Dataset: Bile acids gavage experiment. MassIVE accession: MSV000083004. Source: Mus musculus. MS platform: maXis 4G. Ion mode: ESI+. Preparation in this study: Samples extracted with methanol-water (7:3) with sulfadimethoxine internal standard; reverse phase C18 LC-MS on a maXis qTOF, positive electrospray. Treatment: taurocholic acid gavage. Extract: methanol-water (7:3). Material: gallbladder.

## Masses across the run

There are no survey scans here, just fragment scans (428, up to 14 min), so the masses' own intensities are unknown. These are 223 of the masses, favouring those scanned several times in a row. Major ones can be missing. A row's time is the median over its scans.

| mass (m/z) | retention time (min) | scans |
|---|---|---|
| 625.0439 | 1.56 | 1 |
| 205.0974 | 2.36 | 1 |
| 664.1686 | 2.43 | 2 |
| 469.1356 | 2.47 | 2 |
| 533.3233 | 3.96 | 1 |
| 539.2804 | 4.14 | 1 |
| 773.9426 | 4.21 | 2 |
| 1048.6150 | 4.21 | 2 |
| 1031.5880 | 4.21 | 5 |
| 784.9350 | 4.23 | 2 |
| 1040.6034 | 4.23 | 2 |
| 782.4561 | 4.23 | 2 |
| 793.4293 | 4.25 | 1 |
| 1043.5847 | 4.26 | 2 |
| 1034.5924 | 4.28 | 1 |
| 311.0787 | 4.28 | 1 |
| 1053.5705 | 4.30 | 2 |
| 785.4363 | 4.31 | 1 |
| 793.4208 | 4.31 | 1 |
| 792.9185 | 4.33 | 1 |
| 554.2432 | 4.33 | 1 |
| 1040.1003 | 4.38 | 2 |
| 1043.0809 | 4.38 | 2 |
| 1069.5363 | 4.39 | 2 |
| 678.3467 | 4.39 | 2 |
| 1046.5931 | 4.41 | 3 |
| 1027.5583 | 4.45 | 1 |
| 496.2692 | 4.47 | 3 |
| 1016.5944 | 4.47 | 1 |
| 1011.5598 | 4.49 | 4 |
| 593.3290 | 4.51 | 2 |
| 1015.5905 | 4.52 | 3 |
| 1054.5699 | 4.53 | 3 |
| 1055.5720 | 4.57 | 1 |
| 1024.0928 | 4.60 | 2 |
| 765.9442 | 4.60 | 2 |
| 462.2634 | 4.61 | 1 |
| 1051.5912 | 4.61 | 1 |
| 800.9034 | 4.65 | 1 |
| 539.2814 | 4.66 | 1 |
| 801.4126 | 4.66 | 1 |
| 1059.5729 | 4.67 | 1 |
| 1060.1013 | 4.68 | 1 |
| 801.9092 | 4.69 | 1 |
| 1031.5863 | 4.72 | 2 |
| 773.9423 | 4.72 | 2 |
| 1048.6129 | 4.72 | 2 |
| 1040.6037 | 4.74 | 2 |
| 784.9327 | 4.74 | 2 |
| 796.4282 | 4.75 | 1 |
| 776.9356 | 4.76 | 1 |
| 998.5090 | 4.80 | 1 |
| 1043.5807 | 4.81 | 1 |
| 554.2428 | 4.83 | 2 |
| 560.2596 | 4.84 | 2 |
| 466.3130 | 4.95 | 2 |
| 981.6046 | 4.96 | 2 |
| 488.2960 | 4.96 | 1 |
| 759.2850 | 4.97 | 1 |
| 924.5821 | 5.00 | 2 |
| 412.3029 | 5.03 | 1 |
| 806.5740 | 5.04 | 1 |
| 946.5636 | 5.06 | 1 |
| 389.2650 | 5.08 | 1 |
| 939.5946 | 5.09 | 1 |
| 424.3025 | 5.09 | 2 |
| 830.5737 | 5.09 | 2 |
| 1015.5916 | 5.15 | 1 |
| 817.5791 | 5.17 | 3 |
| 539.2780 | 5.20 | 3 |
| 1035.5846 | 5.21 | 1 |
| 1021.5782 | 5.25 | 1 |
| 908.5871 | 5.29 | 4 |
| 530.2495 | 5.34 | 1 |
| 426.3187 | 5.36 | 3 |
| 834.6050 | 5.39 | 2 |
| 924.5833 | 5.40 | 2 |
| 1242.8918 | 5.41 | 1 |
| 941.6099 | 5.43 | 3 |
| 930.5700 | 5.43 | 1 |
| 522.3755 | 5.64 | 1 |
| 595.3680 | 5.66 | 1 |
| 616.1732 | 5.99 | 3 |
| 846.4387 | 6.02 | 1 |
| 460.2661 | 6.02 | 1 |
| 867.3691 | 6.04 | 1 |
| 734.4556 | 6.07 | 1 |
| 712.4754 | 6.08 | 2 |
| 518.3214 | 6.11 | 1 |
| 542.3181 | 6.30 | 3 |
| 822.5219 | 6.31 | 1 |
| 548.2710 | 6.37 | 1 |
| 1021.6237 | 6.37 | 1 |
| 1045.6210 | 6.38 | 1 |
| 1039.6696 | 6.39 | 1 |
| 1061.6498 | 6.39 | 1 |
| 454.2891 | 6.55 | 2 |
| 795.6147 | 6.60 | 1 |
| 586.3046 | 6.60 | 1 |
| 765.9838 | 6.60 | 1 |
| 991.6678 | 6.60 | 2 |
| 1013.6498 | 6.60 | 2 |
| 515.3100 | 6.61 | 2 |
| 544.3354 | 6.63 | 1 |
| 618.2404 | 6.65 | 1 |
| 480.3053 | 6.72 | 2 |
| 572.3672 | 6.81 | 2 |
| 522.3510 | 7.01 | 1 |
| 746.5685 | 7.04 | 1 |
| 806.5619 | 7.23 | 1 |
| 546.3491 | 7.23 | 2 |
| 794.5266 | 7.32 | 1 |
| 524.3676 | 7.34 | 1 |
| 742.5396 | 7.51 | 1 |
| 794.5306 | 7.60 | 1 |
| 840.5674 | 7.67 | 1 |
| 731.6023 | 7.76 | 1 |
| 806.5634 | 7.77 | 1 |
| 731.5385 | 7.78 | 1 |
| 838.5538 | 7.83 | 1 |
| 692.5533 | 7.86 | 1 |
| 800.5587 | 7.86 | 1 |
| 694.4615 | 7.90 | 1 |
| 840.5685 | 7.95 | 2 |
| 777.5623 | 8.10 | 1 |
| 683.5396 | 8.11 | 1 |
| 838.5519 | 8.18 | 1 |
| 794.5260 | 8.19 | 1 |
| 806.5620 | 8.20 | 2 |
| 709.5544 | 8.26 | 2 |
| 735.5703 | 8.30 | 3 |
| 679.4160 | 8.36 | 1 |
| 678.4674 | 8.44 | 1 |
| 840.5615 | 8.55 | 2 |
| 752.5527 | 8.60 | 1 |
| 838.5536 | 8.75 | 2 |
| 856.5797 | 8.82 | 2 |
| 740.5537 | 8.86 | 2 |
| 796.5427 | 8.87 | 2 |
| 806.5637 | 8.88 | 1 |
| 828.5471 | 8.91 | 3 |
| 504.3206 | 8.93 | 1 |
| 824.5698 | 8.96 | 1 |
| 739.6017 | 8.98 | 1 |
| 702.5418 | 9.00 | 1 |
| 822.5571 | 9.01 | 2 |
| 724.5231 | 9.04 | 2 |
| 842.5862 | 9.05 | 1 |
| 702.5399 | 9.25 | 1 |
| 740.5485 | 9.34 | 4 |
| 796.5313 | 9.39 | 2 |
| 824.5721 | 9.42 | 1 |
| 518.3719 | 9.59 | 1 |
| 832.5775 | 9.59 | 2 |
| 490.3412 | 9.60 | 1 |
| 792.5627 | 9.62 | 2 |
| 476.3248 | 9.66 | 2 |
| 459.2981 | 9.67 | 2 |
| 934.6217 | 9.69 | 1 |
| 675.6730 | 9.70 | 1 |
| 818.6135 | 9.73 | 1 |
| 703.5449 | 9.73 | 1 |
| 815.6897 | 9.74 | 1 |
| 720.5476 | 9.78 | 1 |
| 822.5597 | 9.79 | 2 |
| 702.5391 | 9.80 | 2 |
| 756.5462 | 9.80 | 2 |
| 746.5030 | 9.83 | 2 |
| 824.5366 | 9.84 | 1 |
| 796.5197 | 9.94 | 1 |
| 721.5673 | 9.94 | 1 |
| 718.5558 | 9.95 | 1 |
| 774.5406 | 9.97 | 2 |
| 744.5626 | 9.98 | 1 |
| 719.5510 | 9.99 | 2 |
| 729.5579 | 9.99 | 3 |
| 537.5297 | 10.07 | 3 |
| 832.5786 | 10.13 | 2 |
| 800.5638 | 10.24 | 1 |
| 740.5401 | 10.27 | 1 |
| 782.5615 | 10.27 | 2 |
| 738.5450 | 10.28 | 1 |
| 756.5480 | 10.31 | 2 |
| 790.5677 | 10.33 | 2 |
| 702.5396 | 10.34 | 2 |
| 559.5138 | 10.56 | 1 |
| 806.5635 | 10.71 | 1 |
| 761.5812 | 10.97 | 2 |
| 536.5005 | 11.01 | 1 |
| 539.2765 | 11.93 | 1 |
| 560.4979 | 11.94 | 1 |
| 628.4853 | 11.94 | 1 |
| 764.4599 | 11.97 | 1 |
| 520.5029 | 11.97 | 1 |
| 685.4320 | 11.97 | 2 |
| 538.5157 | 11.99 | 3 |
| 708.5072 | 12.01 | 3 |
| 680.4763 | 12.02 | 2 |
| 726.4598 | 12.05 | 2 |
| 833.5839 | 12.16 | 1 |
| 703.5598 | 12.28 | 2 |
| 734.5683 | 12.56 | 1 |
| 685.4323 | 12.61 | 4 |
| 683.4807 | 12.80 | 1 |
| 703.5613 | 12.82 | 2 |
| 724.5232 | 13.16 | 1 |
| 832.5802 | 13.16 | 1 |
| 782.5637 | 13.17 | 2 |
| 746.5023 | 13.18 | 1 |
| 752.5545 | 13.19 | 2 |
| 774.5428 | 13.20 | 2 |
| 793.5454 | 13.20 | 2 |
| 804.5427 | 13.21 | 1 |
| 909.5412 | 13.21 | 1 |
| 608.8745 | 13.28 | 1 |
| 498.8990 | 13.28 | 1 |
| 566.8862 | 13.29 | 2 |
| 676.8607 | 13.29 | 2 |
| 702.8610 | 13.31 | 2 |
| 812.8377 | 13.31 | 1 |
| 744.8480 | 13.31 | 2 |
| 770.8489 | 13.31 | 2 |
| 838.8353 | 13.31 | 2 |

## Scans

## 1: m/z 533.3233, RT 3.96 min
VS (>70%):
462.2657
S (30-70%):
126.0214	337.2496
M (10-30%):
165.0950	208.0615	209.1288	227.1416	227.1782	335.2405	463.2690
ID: [M+NH4]+ of C26H45NO7S; a weak lead is Taurocholic acid, CC(CCC(=O)NCCS(=O)(=O)O)C1CCC2C3C(O)CC4CC(O)CCC4(C)C3CC(O)C12C or something close to it. Class: Steroids and steroid derivatives.
Assigned peaks: 165.0950 C7H17O2S+ | 208.0615 C10H10NO4+ | 209.1288 C11H17N2O2+ | 335.2405 C21H35OS+ (C5H14N2O6 lost) | 337.2496 C19H33N2O3+ (C7H16O4S lost)

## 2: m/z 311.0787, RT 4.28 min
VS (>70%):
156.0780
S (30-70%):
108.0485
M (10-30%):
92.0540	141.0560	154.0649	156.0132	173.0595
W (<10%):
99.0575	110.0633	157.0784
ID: [M+H]+ of C12H14N4O4S, probably Sulfadimethoxine, COc1cc(NS(=O)(=O)c2ccc(N)cc2)nc(OC)n1. Class: Benzene and substituted derivatives.
Ranked candidates for C12H14N4O4S [M+H]+: Sulfadimethoxine, COc1cc(NS(=O)(=O)c2ccc(N)cc2)nc(OC)n1 (76%) | sulphamoprine, COc1cc(OC)nc(NS(=O)(=O)c2ccc(N)cc2)n1 (9%) | Sulfadoxine, COc1ncnc(NS(=O)(=O)c2ccc(N)cc2)c1OC (5%) | other (10%)
Assigned peaks: 108.0485 C3H10NOS+

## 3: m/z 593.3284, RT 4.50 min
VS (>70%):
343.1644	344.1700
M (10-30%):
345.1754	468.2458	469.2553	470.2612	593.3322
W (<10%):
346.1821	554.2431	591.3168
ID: Ion C33H45N4O6+, likely [M+H]+ of C33H44N4O6; structure open. Class: Tetrapyrroles and derivatives.
Ranked candidates for C33H44N4O6 [M+H]+: CCC1=C(C)C(=O)NC1CC1=NC(=Cc2[nH]c(CC3NC(=O)C(CC)C3C)c(C)c2CCC(=O)O)C(CCC(=O)O)=C1C (in silico) (12%) | CCC=C(C)C(Cc1[nH]c(C=C2N=C(CC3NC(=O)C(C)=C3CC)C(C)=C2CCC(=O)O)c(CCC(=O)O)c1C)NC=O (4%) | other (84%)
Assigned peaks: 343.1644 C19H23N2O4+ | 344.1700 C14H24N4O6+• | 593.3322 C33H45N4O6+ precursor

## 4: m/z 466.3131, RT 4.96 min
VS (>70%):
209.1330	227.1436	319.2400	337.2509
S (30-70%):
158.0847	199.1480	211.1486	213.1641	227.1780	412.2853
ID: Neutral formula C26H43NO6 ([M+H]+); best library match glycocholic acid, SMILES CC(CCC(=O)NCC(=O)O)C1CCC2C3C(O)CC4CC(O)CCC4(C)C3CC(O)C12C.
Assigned peaks: 199.1480 C15H19+ | 209.1330 C16H17+ | 211.1486 C16H19+ | 213.1641 C16H21+ | 227.1436 C16H19O+ | 412.2853 C26H38NO3+ (3 H2O lost)

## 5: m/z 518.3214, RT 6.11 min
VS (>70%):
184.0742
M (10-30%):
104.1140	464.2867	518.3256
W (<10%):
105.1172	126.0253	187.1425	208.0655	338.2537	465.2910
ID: A weak lead: LPC 18:3, C26H48NO7P, [M+H]+.
Assigned peaks: 184.0742 C5H15NO4P+ | 518.3256 C26H49NO7P+ precursor

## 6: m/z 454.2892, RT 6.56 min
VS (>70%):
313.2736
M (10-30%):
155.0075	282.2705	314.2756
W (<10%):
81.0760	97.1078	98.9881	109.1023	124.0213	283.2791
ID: LPE 16:0, C21H44NO7P, [M+H]+; lysophosphatidylethanolamine by its class-specific fragments.
Assigned peaks: 109.1023 C8H13+ | 313.2736 C19H37O3+ (C2H8NO4P lost)

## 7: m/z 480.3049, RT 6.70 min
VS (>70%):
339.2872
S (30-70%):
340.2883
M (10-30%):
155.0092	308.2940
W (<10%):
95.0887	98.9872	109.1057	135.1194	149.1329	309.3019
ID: lysophosphatidylethanolamine; LPE 18:1; C23H46NO7P; [M+H]+. The chain is known only by its carbons and double bonds.
Assigned peaks: 149.1329 C11H17+ | 308.2940 C20H38NO+ (C3H9O6P lost)

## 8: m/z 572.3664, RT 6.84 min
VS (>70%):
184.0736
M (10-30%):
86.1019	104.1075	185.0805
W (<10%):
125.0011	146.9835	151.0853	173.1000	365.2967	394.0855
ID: Lipid LPC 22:4 (C30H54NO7P, [M+H]+); chains and positions are not fixed.
Assigned peaks: 104.1075 C5H14NO+ | 146.9835 C4H4O4P+ | 184.0736 C5H15NO4P+ | 185.0805 C9H13O4+

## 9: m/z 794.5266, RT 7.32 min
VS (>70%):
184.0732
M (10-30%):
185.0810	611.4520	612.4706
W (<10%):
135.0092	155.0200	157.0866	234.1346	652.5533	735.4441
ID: Probably PC 36:6;O, C44H76NO9P, as [M+H]+.
Assigned peaks: 157.0866 C8H13O3+ | 184.0732 C5H15NO4P+ | 185.0810 C9H13O4+ | 234.1346 C10H20NO5+ | 652.5533 C39H74NO6+ (C5H3O3P lost)

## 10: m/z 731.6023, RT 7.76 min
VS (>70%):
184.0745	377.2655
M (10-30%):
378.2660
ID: Level 3: SM 36:1;O2 | C41H83N2O6P | [M+H]+. Only the total of carbons and double bonds is known.

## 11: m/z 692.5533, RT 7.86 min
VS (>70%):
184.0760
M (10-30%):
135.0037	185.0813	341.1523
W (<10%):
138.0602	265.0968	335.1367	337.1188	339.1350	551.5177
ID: Lipid LPC 30:0 (C38H78NO7P, [M+H]+); chains and positions are not fixed.
Assigned peaks: 184.0760 C12H10NO+

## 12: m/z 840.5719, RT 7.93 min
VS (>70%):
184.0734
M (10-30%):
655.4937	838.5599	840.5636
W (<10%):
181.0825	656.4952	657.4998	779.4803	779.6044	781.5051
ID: A weak lead: PC 38:5;O2, C46H82NO10P, [M+H]+. This scan alone may not settle the call.
Assigned peaks: 184.0734 C5H15NO4P+ | 657.4998 C41H70O4P+ (C5H13NO6 lost) | 781.5051 C43H74O10P+ (C3H9N lost)

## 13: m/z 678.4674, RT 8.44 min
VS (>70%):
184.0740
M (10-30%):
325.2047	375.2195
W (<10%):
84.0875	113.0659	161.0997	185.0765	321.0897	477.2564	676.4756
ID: Probably PC 27:1;O, C35H68NO9P, as [M+H]+. This ion alone may not settle the call.
Assigned peaks: 184.0740 C5H15NO4P+ | 321.0897 C16H18O5P+ | 325.2047 C21H27NO2+•

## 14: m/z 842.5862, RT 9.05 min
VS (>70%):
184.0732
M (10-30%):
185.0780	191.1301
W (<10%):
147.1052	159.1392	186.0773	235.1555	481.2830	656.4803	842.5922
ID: A weak lead: PC 38:4;O2, C46H84NO10P, [M+H]+.
Assigned peaks: 184.0732 C5H15NO4P+ | 191.1301 C12H17NO+• | 842.5922 C46H85NO10P+ precursor

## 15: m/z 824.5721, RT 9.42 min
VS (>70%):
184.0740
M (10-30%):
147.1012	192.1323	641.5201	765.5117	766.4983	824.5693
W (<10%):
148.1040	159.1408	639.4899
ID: Probably PC 38:5;O, C46H82NO9P, as [M+H]+.
Assigned peaks: 147.1012 C7H15O3+ | 184.0740 C5H15NO4P+

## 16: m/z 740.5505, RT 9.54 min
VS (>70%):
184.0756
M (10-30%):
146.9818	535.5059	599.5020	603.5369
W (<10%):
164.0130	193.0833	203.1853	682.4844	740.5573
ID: Probably PC O-34:4, C42H78NO7P, as [M+H]+.
Assigned peaks: 184.0756 C12H10NO+ | 599.5020 C39H67O4+ | 603.5369 C39H71O4+ (C3H8NO3P lost) | 682.4844 C38H69NO7P+ (C4H10 lost) | 740.5573 C42H79NO7P+ precursor

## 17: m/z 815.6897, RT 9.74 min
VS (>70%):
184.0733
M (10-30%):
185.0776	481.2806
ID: Fragments are those of a sphingomyelin. Mass fits SM 42:1;O2, C47H95N2O6P, as [M+H]+. Only the total of carbons and double bonds is known.
Assigned peaks: 184.0733 C5H15NO4P+

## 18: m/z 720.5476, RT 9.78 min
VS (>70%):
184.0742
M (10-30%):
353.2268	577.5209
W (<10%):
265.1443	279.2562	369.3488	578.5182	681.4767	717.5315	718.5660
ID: Fragments are those of a phosphatidylcholine. Mass fits PC 31:0, C39H78NO8P, as [M+H]+. Only the total of carbons and double bonds is known.
Assigned peaks: 184.0742 C5H15NO4P+ | 265.1443 C15H21O4+ | 577.5209 C37H69O4+

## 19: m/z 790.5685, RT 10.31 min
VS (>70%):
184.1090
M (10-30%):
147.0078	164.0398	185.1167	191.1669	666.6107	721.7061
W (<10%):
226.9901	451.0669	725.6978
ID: A weak lead: PC 38:5, C46H82NO8P, [M+H-H2O]+.
Assigned peaks: 184.1090 C6H19NO3P+ | 185.1167 C10H17O3+ | 191.1669 C13H21N+•

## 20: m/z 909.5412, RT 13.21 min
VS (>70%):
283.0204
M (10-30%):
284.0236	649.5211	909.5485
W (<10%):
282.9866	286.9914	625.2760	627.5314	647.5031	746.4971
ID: Probably PI 38:4, C47H83O13P, as [M+Na]+.
Assigned peaks: 625.2760 C29H47NaO11P+ | 627.5314 C39H72NaO4+ | 649.5211 C43H69O4+ | 909.5485 C47H83NaO13P+ precursor

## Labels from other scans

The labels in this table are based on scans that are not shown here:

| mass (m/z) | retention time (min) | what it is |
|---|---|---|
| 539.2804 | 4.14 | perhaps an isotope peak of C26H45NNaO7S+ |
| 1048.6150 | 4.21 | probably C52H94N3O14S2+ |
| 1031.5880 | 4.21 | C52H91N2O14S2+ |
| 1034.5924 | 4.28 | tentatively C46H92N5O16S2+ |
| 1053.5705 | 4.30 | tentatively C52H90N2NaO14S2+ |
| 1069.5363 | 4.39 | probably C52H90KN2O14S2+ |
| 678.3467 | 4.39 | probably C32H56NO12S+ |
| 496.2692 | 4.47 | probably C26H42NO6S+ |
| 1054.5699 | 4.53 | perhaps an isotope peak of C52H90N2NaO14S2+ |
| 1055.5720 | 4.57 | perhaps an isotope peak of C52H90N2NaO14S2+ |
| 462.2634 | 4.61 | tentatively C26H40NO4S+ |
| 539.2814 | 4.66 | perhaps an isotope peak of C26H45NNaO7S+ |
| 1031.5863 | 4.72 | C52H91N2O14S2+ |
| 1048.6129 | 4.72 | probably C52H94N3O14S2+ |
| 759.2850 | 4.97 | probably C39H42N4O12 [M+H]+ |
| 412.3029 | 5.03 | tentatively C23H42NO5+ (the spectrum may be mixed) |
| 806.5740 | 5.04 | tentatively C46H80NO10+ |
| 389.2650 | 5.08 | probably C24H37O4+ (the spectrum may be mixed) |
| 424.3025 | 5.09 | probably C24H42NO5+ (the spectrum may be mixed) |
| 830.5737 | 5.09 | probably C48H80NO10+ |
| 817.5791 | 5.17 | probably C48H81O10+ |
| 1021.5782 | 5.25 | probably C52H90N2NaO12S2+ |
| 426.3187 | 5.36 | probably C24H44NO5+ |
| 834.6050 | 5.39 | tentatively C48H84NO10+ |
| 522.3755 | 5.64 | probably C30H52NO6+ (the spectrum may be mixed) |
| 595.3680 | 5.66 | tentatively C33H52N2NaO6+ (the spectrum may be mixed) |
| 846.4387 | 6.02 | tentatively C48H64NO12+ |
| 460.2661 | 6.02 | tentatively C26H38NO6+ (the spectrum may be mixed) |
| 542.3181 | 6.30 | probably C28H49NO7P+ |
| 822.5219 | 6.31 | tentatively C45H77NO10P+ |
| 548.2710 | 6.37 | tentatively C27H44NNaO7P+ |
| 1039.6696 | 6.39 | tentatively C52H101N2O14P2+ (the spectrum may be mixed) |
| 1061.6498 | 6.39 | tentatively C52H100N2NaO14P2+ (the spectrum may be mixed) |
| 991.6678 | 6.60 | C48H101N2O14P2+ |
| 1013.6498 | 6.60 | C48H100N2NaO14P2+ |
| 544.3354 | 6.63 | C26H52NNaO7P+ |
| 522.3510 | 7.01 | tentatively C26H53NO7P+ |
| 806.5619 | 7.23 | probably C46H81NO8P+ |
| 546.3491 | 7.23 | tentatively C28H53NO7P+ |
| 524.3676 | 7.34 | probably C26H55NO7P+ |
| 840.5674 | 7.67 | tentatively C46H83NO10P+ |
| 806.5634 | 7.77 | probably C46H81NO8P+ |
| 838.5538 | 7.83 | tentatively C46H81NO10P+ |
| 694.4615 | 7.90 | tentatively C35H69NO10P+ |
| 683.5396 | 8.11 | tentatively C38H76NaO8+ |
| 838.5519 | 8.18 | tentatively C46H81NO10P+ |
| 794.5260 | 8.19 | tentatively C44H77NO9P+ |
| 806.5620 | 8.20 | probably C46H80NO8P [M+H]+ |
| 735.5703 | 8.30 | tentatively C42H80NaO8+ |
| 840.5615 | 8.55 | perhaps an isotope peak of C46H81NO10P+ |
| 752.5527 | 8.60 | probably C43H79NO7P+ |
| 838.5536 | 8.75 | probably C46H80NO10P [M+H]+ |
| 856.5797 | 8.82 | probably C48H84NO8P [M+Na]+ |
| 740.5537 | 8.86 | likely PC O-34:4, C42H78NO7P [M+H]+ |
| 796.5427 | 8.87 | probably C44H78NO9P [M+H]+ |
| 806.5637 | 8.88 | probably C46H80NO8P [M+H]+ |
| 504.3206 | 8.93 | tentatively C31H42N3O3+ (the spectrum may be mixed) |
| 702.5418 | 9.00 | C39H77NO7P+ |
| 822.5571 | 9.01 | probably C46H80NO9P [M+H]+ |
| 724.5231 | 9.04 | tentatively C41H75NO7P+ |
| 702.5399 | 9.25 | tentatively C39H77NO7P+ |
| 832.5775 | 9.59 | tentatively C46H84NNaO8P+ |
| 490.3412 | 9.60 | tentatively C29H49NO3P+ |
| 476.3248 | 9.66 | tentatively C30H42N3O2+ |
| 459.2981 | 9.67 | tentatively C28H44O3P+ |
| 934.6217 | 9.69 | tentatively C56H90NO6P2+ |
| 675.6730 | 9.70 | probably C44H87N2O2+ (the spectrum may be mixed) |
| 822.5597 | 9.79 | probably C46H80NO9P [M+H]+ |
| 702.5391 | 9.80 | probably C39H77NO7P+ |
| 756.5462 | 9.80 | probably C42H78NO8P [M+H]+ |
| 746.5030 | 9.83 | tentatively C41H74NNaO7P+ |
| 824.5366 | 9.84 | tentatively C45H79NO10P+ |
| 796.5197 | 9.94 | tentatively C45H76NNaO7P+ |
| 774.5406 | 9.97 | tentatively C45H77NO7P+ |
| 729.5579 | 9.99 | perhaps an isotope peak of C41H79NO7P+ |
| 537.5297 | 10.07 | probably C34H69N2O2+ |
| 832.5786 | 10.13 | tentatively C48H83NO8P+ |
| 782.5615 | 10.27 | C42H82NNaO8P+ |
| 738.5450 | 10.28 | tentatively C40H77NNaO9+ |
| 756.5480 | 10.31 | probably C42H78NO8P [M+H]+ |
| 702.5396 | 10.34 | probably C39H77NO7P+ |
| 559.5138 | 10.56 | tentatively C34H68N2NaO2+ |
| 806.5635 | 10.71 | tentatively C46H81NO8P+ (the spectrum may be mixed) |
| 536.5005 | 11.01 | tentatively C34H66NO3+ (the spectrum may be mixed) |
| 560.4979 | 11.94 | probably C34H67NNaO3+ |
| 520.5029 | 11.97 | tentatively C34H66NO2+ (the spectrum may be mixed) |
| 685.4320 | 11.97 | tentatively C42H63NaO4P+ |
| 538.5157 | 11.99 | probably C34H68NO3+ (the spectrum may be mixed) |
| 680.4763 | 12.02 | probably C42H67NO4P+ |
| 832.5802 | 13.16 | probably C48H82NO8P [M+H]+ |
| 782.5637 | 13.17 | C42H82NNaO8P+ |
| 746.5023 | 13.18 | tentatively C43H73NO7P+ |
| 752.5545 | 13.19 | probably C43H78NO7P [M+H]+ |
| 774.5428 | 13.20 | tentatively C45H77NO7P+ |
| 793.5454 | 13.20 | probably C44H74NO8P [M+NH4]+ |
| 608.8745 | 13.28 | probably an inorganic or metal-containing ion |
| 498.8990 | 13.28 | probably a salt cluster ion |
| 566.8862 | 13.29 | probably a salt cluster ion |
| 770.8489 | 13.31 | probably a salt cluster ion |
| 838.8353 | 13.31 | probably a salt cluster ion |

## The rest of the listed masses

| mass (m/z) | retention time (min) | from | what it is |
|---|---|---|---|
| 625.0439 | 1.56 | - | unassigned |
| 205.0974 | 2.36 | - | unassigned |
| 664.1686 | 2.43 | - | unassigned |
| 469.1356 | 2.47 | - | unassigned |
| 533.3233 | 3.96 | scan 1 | tentatively Taurocholic acid or an isomer, C26H45NO7S [M+NH4]+ |
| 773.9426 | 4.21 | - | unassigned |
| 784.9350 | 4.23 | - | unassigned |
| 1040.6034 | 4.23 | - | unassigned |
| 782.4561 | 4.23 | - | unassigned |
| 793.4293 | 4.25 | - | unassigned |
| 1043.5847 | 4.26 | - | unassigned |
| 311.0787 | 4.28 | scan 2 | likely Sulfadimethoxine, C12H14N4O4S [M+H]+, often an added standard |
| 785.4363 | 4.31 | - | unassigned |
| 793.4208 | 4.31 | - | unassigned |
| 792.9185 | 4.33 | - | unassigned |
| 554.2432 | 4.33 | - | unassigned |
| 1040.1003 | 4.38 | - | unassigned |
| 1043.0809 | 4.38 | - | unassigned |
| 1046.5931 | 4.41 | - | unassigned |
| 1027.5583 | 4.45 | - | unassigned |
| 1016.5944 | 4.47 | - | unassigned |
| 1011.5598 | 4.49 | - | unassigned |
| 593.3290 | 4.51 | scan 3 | probably C33H44N4O6 [M+H]+ |
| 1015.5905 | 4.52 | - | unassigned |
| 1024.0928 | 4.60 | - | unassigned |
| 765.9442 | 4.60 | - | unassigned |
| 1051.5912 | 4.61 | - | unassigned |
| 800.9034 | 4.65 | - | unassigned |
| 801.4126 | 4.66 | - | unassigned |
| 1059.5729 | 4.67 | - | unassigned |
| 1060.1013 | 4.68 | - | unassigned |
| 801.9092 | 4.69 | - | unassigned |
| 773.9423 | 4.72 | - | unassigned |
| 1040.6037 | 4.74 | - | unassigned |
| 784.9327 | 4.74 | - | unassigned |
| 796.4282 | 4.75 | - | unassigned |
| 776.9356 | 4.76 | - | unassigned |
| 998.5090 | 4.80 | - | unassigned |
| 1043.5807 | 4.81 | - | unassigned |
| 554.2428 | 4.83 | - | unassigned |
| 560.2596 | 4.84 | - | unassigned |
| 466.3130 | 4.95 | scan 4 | putatively glycocholic acid, C26H43NO6 [M+H]+ |
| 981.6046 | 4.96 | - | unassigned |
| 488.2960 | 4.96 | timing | probably [M+Na]+ of the molecule that gives 466.3130 (putatively glycocholic acid) |
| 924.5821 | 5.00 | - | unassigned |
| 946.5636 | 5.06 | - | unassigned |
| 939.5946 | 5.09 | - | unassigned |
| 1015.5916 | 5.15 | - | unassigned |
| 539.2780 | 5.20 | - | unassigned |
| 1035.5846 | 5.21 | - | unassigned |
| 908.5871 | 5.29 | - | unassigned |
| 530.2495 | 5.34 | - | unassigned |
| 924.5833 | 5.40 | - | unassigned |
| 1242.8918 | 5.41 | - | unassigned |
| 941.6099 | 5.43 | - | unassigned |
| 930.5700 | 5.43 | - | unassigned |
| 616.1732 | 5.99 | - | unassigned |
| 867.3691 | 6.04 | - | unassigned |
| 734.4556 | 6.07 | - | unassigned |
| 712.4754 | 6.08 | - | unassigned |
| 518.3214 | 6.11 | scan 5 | tentatively LPC 18:3, C26H48NO7P [M+H]+ |
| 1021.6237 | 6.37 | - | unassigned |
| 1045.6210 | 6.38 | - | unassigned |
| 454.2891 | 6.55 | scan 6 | LPE 16:0, C21H44NO7P [M+H]+ |
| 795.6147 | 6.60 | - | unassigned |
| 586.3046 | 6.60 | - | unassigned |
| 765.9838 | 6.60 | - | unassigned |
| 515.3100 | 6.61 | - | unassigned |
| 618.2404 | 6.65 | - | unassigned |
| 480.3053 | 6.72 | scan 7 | LPE 18:1, C23H46NO7P [M+H]+ |
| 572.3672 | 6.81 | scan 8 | LPC 22:4, C30H54NO7P [M+H]+ |
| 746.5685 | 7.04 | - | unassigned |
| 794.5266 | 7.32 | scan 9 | likely PC 36:6;O, C44H76NO9P [M+H]+ |
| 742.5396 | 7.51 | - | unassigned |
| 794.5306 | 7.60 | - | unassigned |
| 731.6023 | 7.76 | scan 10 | SM 36:1;O2, C41H83N2O6P [M+H]+ |
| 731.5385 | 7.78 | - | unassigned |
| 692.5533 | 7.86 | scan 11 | LPC 30:0, C38H78NO7P [M+H]+ |
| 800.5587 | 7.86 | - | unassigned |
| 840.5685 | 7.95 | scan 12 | tentatively PC 38:5;O2, C46H82NO10P [M+H]+ |
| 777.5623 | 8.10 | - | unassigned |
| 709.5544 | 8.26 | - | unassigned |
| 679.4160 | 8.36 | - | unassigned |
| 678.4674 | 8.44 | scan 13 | likely PC 27:1;O, C35H68NO9P [M+H]+ |
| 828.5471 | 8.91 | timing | probably [M+Na]+ of the molecule that gives 806.5637 (C46H80NO8P) |
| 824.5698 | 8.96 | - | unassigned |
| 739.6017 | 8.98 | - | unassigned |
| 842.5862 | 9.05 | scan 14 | tentatively PC 38:4;O2, C46H84NO10P [M+H]+ |
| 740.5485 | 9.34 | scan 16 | likely PC O-34:4, C42H78NO7P [M+H]+ |
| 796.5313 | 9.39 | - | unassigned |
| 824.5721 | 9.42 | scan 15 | likely PC 38:5;O, C46H82NO9P [M+H]+ |
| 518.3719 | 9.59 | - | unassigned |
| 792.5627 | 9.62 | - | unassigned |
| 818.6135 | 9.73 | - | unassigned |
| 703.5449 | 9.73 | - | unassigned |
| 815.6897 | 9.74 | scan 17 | SM 42:1;O2, C47H95N2O6P [M+H]+ |
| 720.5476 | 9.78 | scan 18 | PC 31:0, C39H78NO8P [M+H]+ |
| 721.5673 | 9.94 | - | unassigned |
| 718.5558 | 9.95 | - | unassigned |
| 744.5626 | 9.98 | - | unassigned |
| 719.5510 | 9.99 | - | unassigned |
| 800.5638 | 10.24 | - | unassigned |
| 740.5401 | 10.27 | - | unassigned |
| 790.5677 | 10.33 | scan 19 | tentatively PC 38:5, C46H82NO8P [M+H-H2O]+ |
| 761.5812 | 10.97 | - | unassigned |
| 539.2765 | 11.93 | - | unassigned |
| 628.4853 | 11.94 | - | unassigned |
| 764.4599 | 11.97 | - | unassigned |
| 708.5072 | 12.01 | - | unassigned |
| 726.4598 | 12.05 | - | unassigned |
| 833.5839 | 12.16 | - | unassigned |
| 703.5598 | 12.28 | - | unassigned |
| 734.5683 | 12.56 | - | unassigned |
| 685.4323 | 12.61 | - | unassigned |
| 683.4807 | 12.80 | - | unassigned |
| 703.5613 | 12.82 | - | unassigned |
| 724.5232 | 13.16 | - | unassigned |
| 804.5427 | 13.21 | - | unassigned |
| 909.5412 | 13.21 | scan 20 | likely PI 38:4, C47H83O13P [M+Na]+ |
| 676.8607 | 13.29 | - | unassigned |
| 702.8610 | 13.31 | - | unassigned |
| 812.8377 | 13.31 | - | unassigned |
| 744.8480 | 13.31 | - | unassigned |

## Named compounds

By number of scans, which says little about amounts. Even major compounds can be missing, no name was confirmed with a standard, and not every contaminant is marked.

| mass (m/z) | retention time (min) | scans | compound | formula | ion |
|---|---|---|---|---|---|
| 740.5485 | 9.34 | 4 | likely PC O-34:4 | C42H78NO7P | [M+H]+ |
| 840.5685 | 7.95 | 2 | tentatively PC 38:5;O2 | C46H82NO10P | [M+H]+ |
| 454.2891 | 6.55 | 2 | LPE 16:0 | C21H44NO7P | [M+H]+ |
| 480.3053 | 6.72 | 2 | LPE 18:1 | C23H46NO7P | [M+H]+ |
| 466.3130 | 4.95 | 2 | putatively glycocholic acid | C26H43NO6 | [M+H]+ |
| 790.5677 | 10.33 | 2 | tentatively PC 38:5 | C46H82NO8P | [M+H-H2O]+ |
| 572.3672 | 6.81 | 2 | LPC 22:4 | C30H54NO7P | [M+H]+ |
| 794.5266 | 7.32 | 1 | likely PC 36:6;O | C44H76NO9P | [M+H]+ |
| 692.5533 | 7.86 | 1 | LPC 30:0 | C38H78NO7P | [M+H]+ |
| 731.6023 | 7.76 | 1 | SM 36:1;O2 | C41H83N2O6P | [M+H]+ |
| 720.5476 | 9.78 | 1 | PC 31:0 | C39H78NO8P | [M+H]+ |
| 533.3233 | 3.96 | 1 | tentatively Taurocholic acid or an isomer | C26H45NO7S | [M+NH4]+ |
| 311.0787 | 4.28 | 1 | likely Sulfadimethoxine, often an added standard | C12H14N4O4S | [M+H]+ |
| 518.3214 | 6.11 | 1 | tentatively LPC 18:3 | C26H48NO7P | [M+H]+ |
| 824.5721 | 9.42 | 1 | likely PC 38:5;O | C46H82NO9P | [M+H]+ |
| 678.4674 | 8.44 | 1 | likely PC 27:1;O | C35H68NO9P | [M+H]+ |
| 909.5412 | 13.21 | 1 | likely PI 38:4 | C47H83O13P | [M+Na]+ |
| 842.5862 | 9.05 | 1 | tentatively PC 38:4;O2 | C46H84NO10P | [M+H]+ |
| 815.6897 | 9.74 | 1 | SM 42:1;O2 | C47H95N2O6P | [M+H]+ |